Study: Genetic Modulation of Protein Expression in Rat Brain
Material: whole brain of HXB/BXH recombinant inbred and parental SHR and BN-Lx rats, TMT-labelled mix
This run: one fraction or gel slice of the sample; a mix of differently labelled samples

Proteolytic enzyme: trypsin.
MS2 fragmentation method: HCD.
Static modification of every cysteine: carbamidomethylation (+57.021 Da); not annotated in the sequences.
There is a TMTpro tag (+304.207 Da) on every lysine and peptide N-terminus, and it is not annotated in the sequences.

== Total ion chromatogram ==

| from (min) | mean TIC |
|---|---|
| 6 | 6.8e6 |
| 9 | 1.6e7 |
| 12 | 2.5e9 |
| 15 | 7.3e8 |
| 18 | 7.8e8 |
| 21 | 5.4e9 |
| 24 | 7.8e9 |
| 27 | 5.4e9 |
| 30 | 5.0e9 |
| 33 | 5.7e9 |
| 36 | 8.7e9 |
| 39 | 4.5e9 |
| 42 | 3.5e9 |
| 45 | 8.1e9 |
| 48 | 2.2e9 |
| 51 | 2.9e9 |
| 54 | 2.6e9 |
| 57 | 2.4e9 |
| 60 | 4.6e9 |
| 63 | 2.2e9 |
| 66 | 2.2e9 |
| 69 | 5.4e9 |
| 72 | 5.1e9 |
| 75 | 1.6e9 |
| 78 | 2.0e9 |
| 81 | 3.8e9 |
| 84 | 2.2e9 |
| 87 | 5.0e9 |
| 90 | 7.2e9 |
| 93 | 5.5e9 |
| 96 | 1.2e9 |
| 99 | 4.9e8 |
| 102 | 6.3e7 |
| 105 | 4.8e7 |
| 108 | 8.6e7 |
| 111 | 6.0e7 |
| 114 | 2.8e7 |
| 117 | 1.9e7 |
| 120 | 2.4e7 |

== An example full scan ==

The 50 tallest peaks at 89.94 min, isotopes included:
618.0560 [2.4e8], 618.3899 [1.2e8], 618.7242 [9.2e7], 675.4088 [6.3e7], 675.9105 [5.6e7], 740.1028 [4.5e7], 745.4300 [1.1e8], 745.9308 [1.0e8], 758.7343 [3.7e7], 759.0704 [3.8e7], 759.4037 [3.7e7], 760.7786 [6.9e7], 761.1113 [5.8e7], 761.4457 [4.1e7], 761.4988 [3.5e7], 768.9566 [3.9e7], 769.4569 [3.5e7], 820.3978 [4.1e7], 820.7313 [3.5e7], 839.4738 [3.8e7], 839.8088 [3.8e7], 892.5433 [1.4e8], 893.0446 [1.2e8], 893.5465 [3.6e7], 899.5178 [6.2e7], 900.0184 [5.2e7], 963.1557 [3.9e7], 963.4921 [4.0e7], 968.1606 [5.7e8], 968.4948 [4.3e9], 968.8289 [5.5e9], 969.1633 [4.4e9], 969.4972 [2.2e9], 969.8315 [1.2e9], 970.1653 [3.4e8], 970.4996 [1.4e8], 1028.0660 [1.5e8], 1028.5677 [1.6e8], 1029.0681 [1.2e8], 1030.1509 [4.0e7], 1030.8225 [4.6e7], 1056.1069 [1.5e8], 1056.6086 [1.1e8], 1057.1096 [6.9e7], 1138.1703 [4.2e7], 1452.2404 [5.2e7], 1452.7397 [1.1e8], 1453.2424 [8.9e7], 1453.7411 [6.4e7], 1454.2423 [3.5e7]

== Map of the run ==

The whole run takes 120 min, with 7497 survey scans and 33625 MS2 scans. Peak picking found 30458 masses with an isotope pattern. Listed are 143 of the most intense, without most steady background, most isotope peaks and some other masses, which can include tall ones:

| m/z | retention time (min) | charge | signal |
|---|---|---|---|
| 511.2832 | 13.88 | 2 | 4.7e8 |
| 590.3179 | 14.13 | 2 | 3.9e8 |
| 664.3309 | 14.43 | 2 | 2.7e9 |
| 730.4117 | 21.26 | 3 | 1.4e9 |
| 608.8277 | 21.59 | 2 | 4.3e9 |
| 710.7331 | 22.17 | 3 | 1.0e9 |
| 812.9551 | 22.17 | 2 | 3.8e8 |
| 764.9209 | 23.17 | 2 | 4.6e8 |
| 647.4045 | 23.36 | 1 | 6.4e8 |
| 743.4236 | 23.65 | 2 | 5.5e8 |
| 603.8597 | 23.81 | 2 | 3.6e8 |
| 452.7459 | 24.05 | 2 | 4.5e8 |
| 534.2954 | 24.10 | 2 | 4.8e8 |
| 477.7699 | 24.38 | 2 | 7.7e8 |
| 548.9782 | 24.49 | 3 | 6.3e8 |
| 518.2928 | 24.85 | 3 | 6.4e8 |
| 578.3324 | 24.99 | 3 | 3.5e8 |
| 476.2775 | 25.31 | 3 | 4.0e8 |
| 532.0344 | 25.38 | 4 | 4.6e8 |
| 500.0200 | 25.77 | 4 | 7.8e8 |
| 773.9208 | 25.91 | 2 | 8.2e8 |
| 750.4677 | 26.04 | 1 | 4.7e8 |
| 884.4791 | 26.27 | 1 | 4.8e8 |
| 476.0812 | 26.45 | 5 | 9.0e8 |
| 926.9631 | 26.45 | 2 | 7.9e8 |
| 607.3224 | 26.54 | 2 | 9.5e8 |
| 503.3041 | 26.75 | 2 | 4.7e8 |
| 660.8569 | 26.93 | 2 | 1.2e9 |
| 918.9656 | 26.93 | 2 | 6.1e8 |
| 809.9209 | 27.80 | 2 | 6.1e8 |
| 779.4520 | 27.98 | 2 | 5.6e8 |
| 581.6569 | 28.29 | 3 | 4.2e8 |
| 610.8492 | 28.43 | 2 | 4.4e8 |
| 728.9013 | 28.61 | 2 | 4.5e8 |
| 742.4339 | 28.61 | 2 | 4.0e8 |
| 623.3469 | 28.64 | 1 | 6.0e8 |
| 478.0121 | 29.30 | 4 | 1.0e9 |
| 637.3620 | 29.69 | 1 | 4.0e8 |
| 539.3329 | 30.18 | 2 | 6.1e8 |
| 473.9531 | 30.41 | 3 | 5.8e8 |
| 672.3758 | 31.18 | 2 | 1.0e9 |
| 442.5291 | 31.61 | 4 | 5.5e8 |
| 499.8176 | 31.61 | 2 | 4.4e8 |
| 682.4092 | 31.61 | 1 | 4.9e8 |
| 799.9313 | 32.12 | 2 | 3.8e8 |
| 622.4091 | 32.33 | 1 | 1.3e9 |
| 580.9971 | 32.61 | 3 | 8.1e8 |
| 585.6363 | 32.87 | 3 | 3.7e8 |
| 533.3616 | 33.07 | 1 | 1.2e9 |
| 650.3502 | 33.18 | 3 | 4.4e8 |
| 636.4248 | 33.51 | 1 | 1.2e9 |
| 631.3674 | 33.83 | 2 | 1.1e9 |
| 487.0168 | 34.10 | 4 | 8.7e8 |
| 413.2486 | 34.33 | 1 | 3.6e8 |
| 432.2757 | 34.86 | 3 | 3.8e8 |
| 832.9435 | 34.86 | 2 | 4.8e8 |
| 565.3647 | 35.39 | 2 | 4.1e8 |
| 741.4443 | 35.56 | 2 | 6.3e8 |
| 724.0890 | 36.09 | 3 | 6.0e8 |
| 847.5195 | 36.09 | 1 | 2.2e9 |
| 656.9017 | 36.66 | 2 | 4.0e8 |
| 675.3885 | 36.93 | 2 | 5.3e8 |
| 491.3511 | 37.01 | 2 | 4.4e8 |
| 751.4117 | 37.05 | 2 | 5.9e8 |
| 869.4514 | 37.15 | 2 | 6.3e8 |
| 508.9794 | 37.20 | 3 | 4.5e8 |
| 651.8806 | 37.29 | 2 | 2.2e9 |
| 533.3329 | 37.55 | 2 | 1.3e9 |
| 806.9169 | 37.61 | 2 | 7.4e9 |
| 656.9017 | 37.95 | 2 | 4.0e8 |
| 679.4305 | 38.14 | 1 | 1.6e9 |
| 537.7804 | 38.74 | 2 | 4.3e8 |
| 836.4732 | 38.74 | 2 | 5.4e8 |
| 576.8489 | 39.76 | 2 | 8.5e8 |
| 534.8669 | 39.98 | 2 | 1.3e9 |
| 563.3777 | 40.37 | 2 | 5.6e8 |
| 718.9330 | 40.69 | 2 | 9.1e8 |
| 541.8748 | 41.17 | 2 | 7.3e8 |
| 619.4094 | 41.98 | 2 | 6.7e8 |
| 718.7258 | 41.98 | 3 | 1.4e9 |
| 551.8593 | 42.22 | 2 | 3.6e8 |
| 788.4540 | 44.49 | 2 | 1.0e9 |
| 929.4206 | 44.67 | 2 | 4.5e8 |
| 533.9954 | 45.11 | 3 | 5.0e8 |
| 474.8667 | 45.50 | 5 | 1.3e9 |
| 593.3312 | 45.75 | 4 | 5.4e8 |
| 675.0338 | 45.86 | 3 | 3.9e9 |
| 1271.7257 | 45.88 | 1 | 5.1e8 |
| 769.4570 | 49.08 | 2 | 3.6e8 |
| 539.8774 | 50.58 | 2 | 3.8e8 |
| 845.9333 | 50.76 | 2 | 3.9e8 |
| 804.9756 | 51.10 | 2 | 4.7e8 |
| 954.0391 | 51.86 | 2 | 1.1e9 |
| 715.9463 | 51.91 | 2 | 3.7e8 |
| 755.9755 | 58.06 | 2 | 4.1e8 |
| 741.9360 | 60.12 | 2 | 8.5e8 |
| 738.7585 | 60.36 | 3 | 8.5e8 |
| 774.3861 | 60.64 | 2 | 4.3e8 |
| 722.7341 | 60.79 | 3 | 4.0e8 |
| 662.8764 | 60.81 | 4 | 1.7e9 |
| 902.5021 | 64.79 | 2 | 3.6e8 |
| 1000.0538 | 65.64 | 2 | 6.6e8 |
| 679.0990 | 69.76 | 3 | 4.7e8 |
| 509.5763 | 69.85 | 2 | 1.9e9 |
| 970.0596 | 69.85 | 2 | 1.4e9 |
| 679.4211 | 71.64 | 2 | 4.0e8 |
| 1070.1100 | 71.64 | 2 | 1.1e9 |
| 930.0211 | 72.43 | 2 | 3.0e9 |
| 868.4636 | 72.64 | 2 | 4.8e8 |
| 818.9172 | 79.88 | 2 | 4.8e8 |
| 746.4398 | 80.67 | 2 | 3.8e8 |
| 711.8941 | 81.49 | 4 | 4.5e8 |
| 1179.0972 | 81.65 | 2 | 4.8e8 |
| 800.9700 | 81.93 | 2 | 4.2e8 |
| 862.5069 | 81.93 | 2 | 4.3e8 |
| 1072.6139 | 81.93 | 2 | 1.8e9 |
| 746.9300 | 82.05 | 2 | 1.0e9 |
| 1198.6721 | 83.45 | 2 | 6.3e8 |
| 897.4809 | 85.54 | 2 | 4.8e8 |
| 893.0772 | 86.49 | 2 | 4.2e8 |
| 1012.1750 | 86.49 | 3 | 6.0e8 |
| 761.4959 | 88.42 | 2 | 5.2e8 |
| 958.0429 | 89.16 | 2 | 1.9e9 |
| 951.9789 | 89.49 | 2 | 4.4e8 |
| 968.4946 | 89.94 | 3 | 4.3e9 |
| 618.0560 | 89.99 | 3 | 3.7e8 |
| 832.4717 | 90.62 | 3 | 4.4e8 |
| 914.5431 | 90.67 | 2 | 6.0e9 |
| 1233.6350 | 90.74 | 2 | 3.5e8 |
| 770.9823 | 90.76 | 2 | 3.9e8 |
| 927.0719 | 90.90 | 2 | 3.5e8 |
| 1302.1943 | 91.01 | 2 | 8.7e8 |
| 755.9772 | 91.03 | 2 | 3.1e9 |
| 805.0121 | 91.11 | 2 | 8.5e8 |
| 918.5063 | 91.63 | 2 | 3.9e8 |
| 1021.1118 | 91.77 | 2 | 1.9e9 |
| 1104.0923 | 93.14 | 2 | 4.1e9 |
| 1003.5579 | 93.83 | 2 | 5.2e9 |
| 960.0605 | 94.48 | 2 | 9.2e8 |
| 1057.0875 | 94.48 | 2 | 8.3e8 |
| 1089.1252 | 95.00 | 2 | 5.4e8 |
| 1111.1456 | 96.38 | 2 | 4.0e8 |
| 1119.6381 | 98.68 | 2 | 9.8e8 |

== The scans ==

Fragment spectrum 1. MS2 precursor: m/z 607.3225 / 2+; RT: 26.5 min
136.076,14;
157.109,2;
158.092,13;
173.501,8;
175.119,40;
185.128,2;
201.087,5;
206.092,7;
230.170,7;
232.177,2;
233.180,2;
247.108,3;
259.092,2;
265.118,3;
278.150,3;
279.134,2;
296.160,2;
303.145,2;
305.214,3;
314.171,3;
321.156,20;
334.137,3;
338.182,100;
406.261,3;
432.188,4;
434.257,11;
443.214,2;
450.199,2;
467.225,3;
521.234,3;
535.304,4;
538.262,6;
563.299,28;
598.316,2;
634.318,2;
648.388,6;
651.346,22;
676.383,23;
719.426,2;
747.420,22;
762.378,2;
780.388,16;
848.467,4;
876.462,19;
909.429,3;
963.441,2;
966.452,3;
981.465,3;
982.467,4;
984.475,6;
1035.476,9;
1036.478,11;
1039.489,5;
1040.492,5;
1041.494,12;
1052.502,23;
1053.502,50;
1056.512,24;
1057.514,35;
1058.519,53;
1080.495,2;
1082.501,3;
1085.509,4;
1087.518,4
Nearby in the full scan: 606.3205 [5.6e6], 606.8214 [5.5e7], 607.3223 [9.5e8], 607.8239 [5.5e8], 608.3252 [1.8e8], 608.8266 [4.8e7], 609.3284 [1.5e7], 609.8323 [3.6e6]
Top candidate: EEIAEYR
Est. probability: 0.99
Other contenders: none
Ions assigned: 136.076 imm(Y); 157.109 y1-H2O; 158.092 y1-NH3; 175.119 y1; 185.128 IA internal; 201.087 AE internal; 296.160 EIA-H2O internal; 305.214 tag ion; 314.171 EIA internal; 321.156 y2-NH3; 338.182 y2; 406.261 a1; 434.257 b1; 443.214 EIAE internal; 450.199 y3-NH3; 467.225 y3; 521.234 y4-NH3; 535.304 a2; 538.262 y4; 563.299 b2; 598.316 parent-H2O 2+; 634.318 y5-NH3; 648.388 a3; 651.346 y5; 676.383 b3; 719.426 a4; 747.420 b4; 762.378 y6-H2O; 780.388 y6; 848.467 a5; 876.462 b5

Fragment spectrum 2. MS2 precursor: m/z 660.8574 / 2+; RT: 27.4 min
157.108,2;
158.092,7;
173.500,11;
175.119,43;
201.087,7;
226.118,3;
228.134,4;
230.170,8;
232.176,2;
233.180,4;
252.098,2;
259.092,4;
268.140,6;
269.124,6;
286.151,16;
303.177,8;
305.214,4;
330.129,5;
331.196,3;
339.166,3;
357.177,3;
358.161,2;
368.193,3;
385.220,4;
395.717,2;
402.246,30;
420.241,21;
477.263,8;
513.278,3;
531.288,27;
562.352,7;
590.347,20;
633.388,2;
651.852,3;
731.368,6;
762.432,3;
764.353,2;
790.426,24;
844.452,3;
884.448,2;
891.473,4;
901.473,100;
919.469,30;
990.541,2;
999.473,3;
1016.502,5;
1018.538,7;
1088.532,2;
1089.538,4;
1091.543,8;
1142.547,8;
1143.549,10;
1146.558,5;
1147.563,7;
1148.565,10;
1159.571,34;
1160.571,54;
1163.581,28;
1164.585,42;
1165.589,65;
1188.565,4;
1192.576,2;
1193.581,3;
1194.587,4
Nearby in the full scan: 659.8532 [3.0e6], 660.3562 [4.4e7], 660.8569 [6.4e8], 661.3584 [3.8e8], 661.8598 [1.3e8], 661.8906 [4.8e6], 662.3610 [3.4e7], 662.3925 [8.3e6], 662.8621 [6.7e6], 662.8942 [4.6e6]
Top candidate: DGLAEEVQR
Est. probability: 0.99
Other contenders: none
Ions assigned: 157.108 y1-H2O; 158.092 y1-NH3; 175.119 y1; 201.087 AE internal; 228.134 VQ internal; 259.092 EE internal; 286.151 y2-NH3; 303.177 y2; 305.214 tag ion; 330.129 AEE internal; 339.166 EVQ-H2O internal; 357.177 EVQ internal; 358.161 EEV internal; 385.220 y3-NH3; 402.246 y3; 420.241 b1; 477.263 b2; 513.278 y4-H2O; 531.288 y4; 562.352 a3; 590.347 b3; 651.852 parent-H2O 2+; 731.368 y6; 762.432 a5; 790.426 b5; 844.452 y7; 884.448 y8-NH3; 891.473 a6; 901.473 y8; 919.469 b6; 990.541 a7; 1018.538 b7

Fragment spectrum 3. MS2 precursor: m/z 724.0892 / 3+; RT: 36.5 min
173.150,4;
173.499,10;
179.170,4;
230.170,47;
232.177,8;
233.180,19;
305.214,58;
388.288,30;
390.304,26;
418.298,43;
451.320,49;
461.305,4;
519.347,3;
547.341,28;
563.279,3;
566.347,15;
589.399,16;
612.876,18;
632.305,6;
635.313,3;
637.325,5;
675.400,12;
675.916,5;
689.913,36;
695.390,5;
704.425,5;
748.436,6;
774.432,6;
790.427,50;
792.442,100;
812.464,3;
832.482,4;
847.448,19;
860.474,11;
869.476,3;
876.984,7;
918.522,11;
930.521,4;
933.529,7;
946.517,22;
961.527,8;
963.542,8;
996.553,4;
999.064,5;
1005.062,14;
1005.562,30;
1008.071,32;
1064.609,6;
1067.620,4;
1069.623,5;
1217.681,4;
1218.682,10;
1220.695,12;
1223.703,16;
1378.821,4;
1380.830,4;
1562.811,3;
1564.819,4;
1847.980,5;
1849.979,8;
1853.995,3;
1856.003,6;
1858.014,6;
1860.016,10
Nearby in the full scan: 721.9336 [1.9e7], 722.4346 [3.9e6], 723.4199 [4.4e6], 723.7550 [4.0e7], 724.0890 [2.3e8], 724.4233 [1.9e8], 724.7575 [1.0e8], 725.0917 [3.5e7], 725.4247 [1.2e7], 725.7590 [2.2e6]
Top candidate: IEQDGVKPEDK
Est. probability: 0.99
Other contenders: none
Ions assigned: 305.214 tag ion; 390.304 a1; 418.298 b1; 451.320 y1; 519.347 a2; 547.341 b2; 566.347 y2; 589.399 GVK internal; 612.876 y5 2+; 675.400 b3; 689.913 b7 2+; 695.390 y3; 704.425 DGVK internal; 748.436 y8 2+; 774.432 y4-H2O; 790.427 b4; 792.442 y4; 812.464 y9 2+; 847.448 b5; 860.474 b10 2+; 876.984 y10 2+; 918.522 a6; 946.517 b6; 1378.821 b7; 1380.830 y7

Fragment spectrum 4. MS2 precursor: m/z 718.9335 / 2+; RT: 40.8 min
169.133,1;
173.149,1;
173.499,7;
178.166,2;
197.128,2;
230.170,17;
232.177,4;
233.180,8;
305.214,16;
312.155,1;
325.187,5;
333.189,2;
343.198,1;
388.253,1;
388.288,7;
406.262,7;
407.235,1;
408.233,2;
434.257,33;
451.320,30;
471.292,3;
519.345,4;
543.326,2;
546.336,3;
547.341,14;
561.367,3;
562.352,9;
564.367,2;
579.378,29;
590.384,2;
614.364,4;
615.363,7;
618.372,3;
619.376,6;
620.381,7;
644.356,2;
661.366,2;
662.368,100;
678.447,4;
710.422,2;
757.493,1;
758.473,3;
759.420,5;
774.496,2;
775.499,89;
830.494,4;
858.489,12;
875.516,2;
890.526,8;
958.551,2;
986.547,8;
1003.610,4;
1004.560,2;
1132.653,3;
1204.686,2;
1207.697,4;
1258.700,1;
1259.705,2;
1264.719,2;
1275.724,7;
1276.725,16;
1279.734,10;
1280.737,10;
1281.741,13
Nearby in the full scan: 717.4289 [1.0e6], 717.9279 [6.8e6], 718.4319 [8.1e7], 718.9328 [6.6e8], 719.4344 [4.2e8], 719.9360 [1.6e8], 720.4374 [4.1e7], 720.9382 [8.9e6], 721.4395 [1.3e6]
Top candidate: ELDPVQK
Est. probability: 0.99
Other contenders: none
Ions assigned: 169.133 PV-CO internal; 197.128 PV internal; 305.214 tag ion; 312.155 DPV internal; 325.187 PVQ internal; 388.253 y4 2+; 406.262 a1; 434.257 b1; 451.320 y1; 519.345 a2; 547.341 b2; 561.367 y2-H2O; 562.352 y2-NH3; 579.378 y2; 644.356 b3-H2O; 662.368 b3; 678.447 y3; 710.422 parent-NH3 2+; 757.493 y4-H2O; 758.473 y4-NH3; 759.420 b4; 775.499 y4; 830.494 a5; 858.489 b5; 890.526 y5; 958.551 a6; 986.547 b6; 1003.610 y6

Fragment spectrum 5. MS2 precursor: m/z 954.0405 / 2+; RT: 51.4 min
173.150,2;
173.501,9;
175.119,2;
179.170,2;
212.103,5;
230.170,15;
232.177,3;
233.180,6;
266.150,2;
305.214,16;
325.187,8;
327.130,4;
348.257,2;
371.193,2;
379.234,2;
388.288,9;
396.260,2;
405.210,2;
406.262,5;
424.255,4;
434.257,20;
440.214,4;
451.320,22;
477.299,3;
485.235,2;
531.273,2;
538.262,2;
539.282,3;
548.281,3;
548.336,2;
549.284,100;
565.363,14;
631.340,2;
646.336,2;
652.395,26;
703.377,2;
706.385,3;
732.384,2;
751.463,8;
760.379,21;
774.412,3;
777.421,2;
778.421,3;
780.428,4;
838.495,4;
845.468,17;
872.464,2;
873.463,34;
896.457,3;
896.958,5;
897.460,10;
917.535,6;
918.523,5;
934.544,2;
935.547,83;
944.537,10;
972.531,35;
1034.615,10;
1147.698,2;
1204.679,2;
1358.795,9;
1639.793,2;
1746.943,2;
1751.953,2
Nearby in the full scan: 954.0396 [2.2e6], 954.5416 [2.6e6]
Top candidate: EDPNLVPSVSNK
Est. probability: 0.99
Other contenders: none
Ions assigned: 212.103 PN internal; 305.214 tag ion; 325.187 PNL internal; 327.130 DPN internal; 371.193 PSVS internal; 406.262 a1; 424.255 PNLV internal; 434.257 b1; 440.214 DPNL internal; 451.320 y1; 485.235 PSVSN internal; 531.273 b2-H2O; 548.336 y2-NH3; 549.284 b2; 565.363 y2; 646.336 b3; 652.395 y3; 732.384 a4; 751.463 y4; 760.379 b4; 838.495 y5; 845.468 a5; 873.463 b5; 917.535 y6-H2O; 918.523 y6-NH3; 935.547 y6; 944.537 a6; 972.531 b6; 1034.615 y7; 1147.698 y8; 1358.795 y10

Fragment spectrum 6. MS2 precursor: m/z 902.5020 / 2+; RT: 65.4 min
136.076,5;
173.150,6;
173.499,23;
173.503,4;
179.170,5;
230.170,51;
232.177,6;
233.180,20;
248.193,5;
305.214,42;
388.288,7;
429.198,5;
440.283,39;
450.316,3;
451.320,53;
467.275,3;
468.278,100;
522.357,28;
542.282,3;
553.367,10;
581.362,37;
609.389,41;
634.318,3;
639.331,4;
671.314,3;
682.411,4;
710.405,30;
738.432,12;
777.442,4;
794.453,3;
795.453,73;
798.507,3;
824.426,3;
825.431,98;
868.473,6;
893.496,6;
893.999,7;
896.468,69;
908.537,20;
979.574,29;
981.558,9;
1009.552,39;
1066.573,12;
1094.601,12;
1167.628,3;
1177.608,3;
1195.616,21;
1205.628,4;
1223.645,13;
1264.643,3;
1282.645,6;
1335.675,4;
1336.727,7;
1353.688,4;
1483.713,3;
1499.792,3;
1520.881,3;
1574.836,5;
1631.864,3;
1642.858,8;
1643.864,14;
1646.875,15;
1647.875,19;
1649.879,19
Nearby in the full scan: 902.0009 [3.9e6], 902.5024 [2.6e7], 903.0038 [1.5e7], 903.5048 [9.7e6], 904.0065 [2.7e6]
Top candidate: YIEDAIGESAK
Est. probability: 0.99
Other contenders: none
Ions assigned: 136.076 imm(Y); 305.214 tag ion; 429.198 IEDA internal; 440.283 a1; 451.320 y1; 468.278 b1; 522.357 y2; 553.367 a2; 581.362 b2; 609.389 y3; 682.411 a3; 710.405 b3; 738.432 y4; 777.442 y5-H2O; 795.453 y5; 825.431 b4; 868.473 a5; 893.496 parent-H2O 2+; 893.999 parent-H2O 2+ isotope; 896.468 b5; 908.537 y6; 979.574 y7; 981.558 a6; 1009.552 b6; 1066.573 b7; 1094.601 y8; 1167.628 a8; 1177.608 b8-H2O; 1195.616 b8; 1205.628 y9-H2O; 1223.645 y9; 1264.643 b9-H2O; 1282.645 b9; 1335.675 b10-H2O; 1336.727 y10; 1353.688 b10

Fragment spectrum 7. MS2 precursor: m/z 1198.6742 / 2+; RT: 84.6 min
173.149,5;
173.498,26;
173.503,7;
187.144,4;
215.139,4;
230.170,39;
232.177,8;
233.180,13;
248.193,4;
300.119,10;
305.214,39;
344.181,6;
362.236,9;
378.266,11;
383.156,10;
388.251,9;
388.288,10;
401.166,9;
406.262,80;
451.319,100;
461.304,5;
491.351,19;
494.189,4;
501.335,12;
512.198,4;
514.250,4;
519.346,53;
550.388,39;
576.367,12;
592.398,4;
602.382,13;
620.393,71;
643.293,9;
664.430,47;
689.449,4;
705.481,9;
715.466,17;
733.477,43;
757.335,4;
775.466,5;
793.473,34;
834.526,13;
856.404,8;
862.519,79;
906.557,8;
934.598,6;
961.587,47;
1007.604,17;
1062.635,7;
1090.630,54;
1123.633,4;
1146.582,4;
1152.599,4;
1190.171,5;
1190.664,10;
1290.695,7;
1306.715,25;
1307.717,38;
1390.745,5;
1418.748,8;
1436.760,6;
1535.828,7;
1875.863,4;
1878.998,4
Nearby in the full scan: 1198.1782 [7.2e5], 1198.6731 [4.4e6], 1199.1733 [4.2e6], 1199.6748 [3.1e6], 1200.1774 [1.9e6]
Top candidate: TITLEVEPSDTIENVK
Est. probability: 0.99
Other contenders: none
Ions assigned: 187.144 IT-CO internal; 215.139 IT internal; 300.119 PSD internal; 305.214 tag ion; 344.181 TLE internal; 378.266 a1; 401.166 PSDT internal; 406.262 b1; 451.319 y1; 491.351 a2; 501.335 b2-H2O; 514.250 PSDTI internal; 519.346 b2; 550.388 y2; 592.398 a3; 602.382 b3-H2O; 620.393 b3; 643.293 PSDTIE internal; 664.430 y3; 705.481 a4; 715.466 b4-H2O; 733.477 b4; 775.466 y4-H2O; 793.473 y4; 834.526 a5; 862.519 b5; 906.557 y5; 961.587 b6; 1007.604 y6; 1062.635 a7; 1090.630 b7; 1306.715 y9; 1307.717 y9 isotope

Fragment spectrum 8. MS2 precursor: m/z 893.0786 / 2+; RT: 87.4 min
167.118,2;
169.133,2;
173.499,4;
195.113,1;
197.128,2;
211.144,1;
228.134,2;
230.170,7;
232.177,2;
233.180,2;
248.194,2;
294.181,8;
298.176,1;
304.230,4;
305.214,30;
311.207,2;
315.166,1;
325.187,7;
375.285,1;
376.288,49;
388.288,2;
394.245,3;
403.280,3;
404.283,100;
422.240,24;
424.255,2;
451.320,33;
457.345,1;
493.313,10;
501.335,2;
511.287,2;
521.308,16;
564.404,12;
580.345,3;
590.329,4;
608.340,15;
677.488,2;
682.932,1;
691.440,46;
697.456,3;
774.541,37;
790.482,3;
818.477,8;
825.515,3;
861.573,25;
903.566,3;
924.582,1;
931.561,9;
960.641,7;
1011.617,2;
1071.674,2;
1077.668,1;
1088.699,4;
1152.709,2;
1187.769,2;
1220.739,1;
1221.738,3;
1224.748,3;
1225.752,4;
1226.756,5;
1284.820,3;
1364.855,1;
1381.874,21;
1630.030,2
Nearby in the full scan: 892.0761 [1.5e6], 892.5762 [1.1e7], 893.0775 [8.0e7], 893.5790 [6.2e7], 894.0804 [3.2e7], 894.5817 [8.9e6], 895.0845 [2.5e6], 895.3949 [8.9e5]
Top candidate: VPPVQVSPLIK
Est. probability: 0.99
Other contenders: none
Ions assigned: 167.118 PP-CO internal; 169.133 PV-CO internal; 195.113 PP internal; 197.128 PV internal; 211.144 PL internal; 228.134 VQ internal; 294.181 PPV internal; 298.176 SPL internal; 305.214 tag ion; 315.166 QVS internal; 325.187 PVQ internal; 376.288 a1; 404.283 b1; 422.240 PPVQ internal; 424.255 PVQV internal; 451.320 y1; 501.335 b2; 511.287 PVQVS internal; 521.308 PPVQV internal; 564.404 y2; 608.340 PPVQVS internal; 677.488 y3; 682.932 y10-NH3 2+; 691.440 y10 2+; 697.456 b4; 774.541 y4; 825.515 b5; 861.573 y5; 924.582 b6; 960.641 y6; 1011.617 b7; 1071.674 y7-NH3; 1088.699 y7; 1187.769 y8; 1284.820 y9; 1364.855 y10-NH3; 1381.874 y10

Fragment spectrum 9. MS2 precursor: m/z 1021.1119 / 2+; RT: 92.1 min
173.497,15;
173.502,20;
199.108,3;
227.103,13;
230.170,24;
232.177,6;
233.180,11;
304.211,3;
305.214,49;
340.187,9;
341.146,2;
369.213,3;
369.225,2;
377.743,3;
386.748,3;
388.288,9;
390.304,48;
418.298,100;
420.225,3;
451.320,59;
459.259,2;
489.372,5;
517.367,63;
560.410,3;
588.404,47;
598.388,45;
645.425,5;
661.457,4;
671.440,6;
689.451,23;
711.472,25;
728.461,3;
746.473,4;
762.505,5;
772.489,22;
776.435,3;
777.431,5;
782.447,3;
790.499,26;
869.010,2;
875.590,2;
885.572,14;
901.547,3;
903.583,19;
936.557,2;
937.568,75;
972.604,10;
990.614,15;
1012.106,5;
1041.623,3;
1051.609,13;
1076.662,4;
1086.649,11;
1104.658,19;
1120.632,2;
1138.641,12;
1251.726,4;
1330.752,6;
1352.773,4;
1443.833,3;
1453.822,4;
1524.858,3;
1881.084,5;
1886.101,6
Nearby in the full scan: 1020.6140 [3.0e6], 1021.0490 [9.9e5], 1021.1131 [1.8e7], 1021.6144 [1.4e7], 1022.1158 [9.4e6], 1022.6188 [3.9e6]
Top candidate: IVATTLSNPELFK
Est. probability: 0.99
Other contenders: none
Ions assigned: 199.108 PE-CO internal; 227.103 PE internal; 305.214 tag ion; 340.187 PEL internal; 341.146 NPE internal; 390.304 a1; 418.298 b1; 451.320 y1; 489.372 a2; 517.367 b2; 560.410 a3; 588.404 b3; 598.388 y2; 661.457 a4; 671.440 b4-H2O; 689.451 b4; 711.472 y3; 762.505 a5; 772.489 b5-H2O; 790.499 b5; 875.590 a6; 885.572 b6-H2O; 903.583 b6; 937.568 y5; 972.604 b7-H2O; 990.614 b7; 1012.106 parent-H2O 2+; 1051.609 y6; 1076.662 a8; 1086.649 b8-H2O; 1104.658 b8; 1120.632 y7-H2O; 1138.641 y7; 1251.726 y8; 1330.752 b10; 1352.773 y9; 1443.833 b11; 1453.822 y10; 1524.858 y11

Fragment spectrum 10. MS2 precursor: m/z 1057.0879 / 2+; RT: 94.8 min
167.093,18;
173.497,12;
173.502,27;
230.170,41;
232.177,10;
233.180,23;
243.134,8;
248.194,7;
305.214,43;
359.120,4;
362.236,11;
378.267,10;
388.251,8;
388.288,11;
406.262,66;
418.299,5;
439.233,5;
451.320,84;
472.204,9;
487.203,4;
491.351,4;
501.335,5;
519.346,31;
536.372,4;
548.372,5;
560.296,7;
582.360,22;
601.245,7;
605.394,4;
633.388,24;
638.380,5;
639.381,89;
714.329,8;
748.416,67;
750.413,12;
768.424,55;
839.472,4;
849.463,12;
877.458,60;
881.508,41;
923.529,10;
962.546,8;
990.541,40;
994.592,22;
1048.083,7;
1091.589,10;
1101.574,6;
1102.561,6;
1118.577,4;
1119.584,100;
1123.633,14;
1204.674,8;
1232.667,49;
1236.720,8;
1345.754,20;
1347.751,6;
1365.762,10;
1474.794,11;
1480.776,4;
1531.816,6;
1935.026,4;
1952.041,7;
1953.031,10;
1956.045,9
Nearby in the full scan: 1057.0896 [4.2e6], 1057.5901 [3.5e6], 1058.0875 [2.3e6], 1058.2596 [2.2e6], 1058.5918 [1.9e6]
Top candidate: TLNDELEIIEGMK
Est. probability: 0.99
Other contenders: none
Ions assigned: 243.134 EL internal; 305.214 tag ion; 359.120 NDE internal; 378.267 a1; 406.262 b1; 451.320 y1; 472.204 LNDE internal; 487.203 DELE internal; 491.351 a2; 501.335 b2-H2O; 519.346 b2; 582.360 y2; 605.394 a3; 633.388 b3; 639.381 y3; 748.416 b4; 750.413 y4-H2O; 768.424 y4; 849.463 a5; 877.458 b5; 881.508 y5; 962.546 a6; 990.541 b6; 994.592 y6; 1048.083 parent-H2O 2+; 1091.589 a7; 1101.574 b7-H2O; 1102.561 b7-NH3; 1119.584 b7; 1123.633 y7; 1204.674 a8; 1232.667 b8; 1236.720 y8; 1345.754 b9; 1347.751 y9-H2O; 1365.762 y9; 1474.794 b10; 1480.776 y10; 1531.816 b11

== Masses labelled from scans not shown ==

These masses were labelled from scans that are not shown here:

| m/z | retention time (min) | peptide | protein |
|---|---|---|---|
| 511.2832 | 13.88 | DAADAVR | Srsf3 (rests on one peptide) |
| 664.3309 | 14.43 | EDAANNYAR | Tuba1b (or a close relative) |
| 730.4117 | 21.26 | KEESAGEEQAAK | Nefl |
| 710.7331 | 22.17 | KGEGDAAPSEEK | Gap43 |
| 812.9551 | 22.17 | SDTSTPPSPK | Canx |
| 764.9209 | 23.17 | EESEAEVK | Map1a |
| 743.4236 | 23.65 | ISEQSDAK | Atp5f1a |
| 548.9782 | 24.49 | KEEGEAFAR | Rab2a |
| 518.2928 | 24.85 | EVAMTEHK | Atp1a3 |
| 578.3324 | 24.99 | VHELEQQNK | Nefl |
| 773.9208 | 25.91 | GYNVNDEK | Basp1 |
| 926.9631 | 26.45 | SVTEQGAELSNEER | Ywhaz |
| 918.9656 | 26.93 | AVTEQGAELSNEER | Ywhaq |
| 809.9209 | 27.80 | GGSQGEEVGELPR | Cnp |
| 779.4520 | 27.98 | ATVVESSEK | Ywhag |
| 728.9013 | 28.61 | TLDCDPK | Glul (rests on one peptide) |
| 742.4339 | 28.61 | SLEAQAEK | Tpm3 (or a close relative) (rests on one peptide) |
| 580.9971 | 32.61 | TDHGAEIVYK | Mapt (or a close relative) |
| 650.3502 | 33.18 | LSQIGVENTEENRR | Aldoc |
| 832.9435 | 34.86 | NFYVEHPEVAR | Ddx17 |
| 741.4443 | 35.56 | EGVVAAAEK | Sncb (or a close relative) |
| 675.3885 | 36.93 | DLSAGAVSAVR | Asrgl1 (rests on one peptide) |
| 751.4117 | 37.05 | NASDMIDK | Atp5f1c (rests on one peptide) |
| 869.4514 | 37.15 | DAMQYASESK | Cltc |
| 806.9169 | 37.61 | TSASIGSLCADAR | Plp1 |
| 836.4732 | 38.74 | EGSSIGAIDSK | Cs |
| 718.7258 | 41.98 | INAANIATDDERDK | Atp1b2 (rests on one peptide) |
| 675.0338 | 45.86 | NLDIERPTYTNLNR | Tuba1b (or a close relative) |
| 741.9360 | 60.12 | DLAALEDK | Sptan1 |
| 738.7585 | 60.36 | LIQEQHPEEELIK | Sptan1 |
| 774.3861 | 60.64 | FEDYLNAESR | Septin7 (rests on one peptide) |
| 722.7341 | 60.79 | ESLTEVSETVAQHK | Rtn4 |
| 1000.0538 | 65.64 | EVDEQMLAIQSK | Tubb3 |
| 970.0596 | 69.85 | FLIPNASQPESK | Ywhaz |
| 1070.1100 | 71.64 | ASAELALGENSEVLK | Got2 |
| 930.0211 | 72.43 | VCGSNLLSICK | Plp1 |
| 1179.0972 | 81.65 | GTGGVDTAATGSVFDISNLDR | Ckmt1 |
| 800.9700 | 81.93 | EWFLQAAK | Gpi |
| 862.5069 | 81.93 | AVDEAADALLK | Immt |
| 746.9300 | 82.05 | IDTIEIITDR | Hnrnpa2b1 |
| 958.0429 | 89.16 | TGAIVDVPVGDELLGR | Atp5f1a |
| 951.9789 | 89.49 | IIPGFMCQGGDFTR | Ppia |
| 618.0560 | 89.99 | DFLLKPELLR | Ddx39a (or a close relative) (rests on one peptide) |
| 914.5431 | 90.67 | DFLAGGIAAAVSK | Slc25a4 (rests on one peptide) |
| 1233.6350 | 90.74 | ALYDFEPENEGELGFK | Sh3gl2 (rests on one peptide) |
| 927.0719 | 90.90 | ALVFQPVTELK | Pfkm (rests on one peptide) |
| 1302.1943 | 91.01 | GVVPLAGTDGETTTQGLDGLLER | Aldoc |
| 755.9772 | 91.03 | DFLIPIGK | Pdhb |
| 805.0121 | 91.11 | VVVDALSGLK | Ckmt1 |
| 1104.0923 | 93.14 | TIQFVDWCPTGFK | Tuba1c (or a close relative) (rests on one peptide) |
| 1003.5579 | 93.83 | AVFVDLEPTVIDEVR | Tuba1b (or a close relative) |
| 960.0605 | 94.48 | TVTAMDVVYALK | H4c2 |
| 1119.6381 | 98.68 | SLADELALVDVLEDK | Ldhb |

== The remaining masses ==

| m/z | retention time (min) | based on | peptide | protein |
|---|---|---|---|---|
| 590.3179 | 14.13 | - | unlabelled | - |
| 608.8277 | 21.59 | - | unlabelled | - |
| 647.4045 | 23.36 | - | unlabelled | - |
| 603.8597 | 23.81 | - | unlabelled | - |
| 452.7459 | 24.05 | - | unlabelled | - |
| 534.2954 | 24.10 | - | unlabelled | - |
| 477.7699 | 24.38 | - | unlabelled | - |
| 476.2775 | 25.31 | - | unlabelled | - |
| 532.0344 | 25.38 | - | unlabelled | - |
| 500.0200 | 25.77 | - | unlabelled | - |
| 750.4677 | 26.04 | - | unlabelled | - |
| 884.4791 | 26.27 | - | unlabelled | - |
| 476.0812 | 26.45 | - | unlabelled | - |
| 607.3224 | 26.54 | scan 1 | EEIAEYR | Nefm |
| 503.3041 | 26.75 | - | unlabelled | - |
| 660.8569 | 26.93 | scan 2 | DGLAEEVQR | Ina |
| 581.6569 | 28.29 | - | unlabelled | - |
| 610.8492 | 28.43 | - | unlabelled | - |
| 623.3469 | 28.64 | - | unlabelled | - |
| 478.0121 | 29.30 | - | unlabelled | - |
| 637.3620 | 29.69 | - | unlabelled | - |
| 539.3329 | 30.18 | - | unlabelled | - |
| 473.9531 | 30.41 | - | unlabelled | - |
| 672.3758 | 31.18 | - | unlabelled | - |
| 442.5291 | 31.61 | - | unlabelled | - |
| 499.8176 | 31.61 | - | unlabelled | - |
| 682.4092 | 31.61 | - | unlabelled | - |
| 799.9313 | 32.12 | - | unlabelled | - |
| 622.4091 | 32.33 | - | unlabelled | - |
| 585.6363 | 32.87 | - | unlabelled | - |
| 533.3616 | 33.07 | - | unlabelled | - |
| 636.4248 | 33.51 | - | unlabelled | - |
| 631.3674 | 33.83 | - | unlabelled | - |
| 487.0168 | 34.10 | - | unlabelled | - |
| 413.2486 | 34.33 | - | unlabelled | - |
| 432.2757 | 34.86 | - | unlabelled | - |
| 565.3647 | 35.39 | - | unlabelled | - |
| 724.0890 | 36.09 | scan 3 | IEQDGVKPEDK | Gap43 |
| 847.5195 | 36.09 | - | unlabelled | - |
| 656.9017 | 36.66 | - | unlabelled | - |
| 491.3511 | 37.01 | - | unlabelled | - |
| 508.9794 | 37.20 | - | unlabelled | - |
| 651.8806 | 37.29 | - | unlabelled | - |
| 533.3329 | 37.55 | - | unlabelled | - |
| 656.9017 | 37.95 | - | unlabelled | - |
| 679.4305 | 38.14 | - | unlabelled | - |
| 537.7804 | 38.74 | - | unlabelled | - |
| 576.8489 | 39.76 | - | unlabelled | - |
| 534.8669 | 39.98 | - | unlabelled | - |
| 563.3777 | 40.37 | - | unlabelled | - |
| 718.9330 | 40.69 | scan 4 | ELDPVQK | Atp5pf |
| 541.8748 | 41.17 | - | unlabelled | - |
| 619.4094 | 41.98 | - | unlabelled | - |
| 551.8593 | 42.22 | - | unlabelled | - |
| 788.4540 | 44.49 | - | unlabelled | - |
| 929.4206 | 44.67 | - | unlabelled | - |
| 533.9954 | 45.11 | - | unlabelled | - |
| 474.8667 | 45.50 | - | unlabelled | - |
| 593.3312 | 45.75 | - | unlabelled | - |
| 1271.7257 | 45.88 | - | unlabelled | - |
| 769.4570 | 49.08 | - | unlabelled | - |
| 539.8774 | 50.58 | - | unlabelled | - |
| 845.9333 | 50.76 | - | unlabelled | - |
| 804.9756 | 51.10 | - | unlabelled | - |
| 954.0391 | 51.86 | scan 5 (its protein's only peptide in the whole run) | EDPNLVPSVSNK | Cox5b (rests on one peptide) |
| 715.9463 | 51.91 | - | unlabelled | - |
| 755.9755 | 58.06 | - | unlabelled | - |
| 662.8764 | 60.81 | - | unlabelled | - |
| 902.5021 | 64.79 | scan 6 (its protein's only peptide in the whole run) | YIEDAIGESAK | Slc17a7 (rests on one peptide) |
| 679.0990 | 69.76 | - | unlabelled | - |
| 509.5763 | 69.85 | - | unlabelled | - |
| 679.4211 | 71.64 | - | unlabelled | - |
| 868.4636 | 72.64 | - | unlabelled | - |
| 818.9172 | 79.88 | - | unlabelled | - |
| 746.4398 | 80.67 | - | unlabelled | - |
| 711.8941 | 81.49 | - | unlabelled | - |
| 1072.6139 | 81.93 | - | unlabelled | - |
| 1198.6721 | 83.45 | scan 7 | TITLEVEPSDTIENVK | Uba52 (or a close relative) |
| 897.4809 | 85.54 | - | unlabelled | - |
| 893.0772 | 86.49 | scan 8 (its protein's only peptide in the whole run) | VPPVQVSPLIK | Atp5me (rests on one peptide) |
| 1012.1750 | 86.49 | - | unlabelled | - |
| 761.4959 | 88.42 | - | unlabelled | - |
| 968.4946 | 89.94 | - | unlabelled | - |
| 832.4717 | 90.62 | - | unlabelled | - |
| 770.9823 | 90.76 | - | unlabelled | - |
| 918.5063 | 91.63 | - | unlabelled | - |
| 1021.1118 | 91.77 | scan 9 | IVATTLSNPELFK | Got1 |
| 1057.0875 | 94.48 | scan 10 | TLNDELEIIEGMK | Hspd1 |
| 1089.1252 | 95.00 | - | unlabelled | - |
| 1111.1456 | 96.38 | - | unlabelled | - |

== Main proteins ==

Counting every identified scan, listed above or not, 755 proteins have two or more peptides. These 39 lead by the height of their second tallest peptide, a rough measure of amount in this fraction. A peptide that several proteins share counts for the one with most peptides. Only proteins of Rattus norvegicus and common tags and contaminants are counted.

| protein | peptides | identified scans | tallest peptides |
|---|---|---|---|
| Tubulin alpha-1B chain (Tuba1b, Q6P9V9) (or a close relative) | 13 | 108 | 5.2e9 3.9e9 2.7e9 |
| Myelin proteolipid protein (Plp1, P60203) | 3 | 59 | 7.4e9 3.0e9 5.9e6 |
| Neurofilament medium polypeptide (Nefm, P12839) | 7 | 22 | 1.3e9 9.5e8 1.2e8 |
| ATP synthase F(1) complex subunit alpha, mitochondrial (Atp5f1a, P15999) | 7 | 13 | 1.9e9 8.8e8 5.5e8 |
| Spectrin alpha chain, non-erythrocytic 1 (Sptan1, P16086) | 24 | 77 | 8.5e8 8.5e8 4.9e8 |
| 14-3-3 protein zeta/delta (Ywhaz, P63102) | 4 | 30 | 1.4e9 7.9e8 1.3e8 |
| Neuromodulin (Gap43, P07936) | 3 | 7 | 1.0e9 6.0e8 1.6e6 |
| Creatine kinase U-type, mitochondrial (Ckmt1, Q5BJT9) | 3 | 34 | 8.5e8 4.8e8 8.6e7 |
| Fructose-bisphosphate aldolase C (Aldoc, P09117) | 6 | 20 | 8.7e8 4.4e8 5.5e7 |
| Neurofilament light polypeptide (Nefl, P19527) | 6 | 20 | 1.4e9 3.5e8 2.0e8 |
| 14-3-3 protein theta (Ywhaq, P68255) | 3 | 51 | 6.1e8 3.4e8 3.4e7 |
| Fructose-bisphosphate aldolase A (Aldoa, P05065) | 5 | 27 | 3.8e8 3.1e8 7.2e7 |
| Glucose-6-phosphate isomerase (Gpi, Q6P6V0) | 3 | 11 | 4.2e8 2.9e8 2.3e7 |
| Neural cell adhesion molecule 1 (Ncam1, P13596) | 4 | 15 | 3.0e8 2.5e8 2.7e7 |
| Succinate--CoA ligase [ADP-forming] subunit beta, mitochondrial (Sucla2, A0A8I6A1U8) | 4 | 13 | 3.1e8 2.5e8 5.1e7 |
| Brain acid soluble protein 1 (Basp1, Q05175) | 2 | 11 | 8.2e8 2.5e8 |
| Hexokinase-1 (Hk1, P05708) | 7 | 15 | 3.0e8 2.3e8 2.8e7 |
| Microtubule-associated protein 1A (Map1a, P34926) | 12 | 24 | 4.6e8 2.0e8 1.2e8 |
| Glutamate dehydrogenase 1, mitochondrial (Glud1, P10860) | 5 | 19 | 2.5e8 2.0e8 1.5e7 |
| Calnexin (Canx, P35565) | 4 | 15 | 3.8e8 2.0e8 2.8e7 |
| Myc box-dependent-interacting protein 1 (Bin1, O08839) | 5 | 11 | 2.9e8 2.0e8 1.5e7 |
| AP-2 complex subunit alpha (Ap2a1, A6JAU3) | 6 | 17 | 2.6e8 1.9e8 5.3e7 |
| Heat shock cognate 71 kDa protein (Hspa8, P63018) | 7 | 38 | 3.7e9 1.7e8 7.6e7 |
| Aspartate aminotransferase, cytoplasmic (Got1, P13221) | 3 | 13 | 1.9e9 1.6e8 2.0e7 |
| Tubulin beta-3 chain (Tubb3, Q4QRB4) | 8 | 86 | 6.6e8 1.4e8 7.6e7 |
| Spectrin beta chain (Sptbn1, A6JQC5) | 13 | 45 | 1.9e8 1.4e8 7.3e7 |
| Microtubule-associated protein 2 (Map2, P15146) | 14 | 28 | 1.5e8 1.4e8 3.8e7 |
| Stress-induced-phosphoprotein 1 (Stip1, O35814) | 6 | 12 | 3.0e8 1.4e8 3.8e7 |
| Pyruvate kinase PKM (Pkm, P11980) | 7 | 34 | 3.2e8 1.3e8 1.1e8 |
| Plasma membrane calcium-transporting ATPase 2 (Atp2b2, P11506) | 9 | 32 | 1.7e8 1.3e8 1.0e8 |
| Albumin (Alb, P02770) | 7 | 29 | 1.3e8 1.3e8 9.8e7 |
| Isoform Tau-C of Microtubule-associated protein tau (Mapt, P19332-3) (or a close relative) | 4 | 11 | 8.1e8 1.3e8 5.9e6 |
| Sodium/potassium-transporting ATPase subunit alpha-3 (Atp1a3, P06687) | 9 | 28 | 6.4e8 1.2e8 1.0e8 |
| Spectrin beta chain, non-erythrocytic 2 (Sptbn2, Q9QWN8) | 8 | 26 | 7.5e8 1.2e8 8.4e7 |
| Microtubule-associated protein 1B (Map1b, P15205) | 7 | 21 | 1.2e8 1.2e8 1.2e8 |
| Heat shock protein HSP 90-beta (Hsp90ab1, P34058) | 5 | 21 | 3.5e8 1.2e8 8.0e7 |
| Alpha-enolase (Eno1, P04764) | 4 | 16 | 2.3e8 1.2e8 2.8e7 |
| Alpha-internexin (Ina, P23565) | 3 | 13 | 1.2e9 1.2e8 8.0e6 |
| Solute carrier family 12 member 5 (Slc12a5, Q63633) | 3 | 11 | 2.4e8 1.2e8 2.0e7 |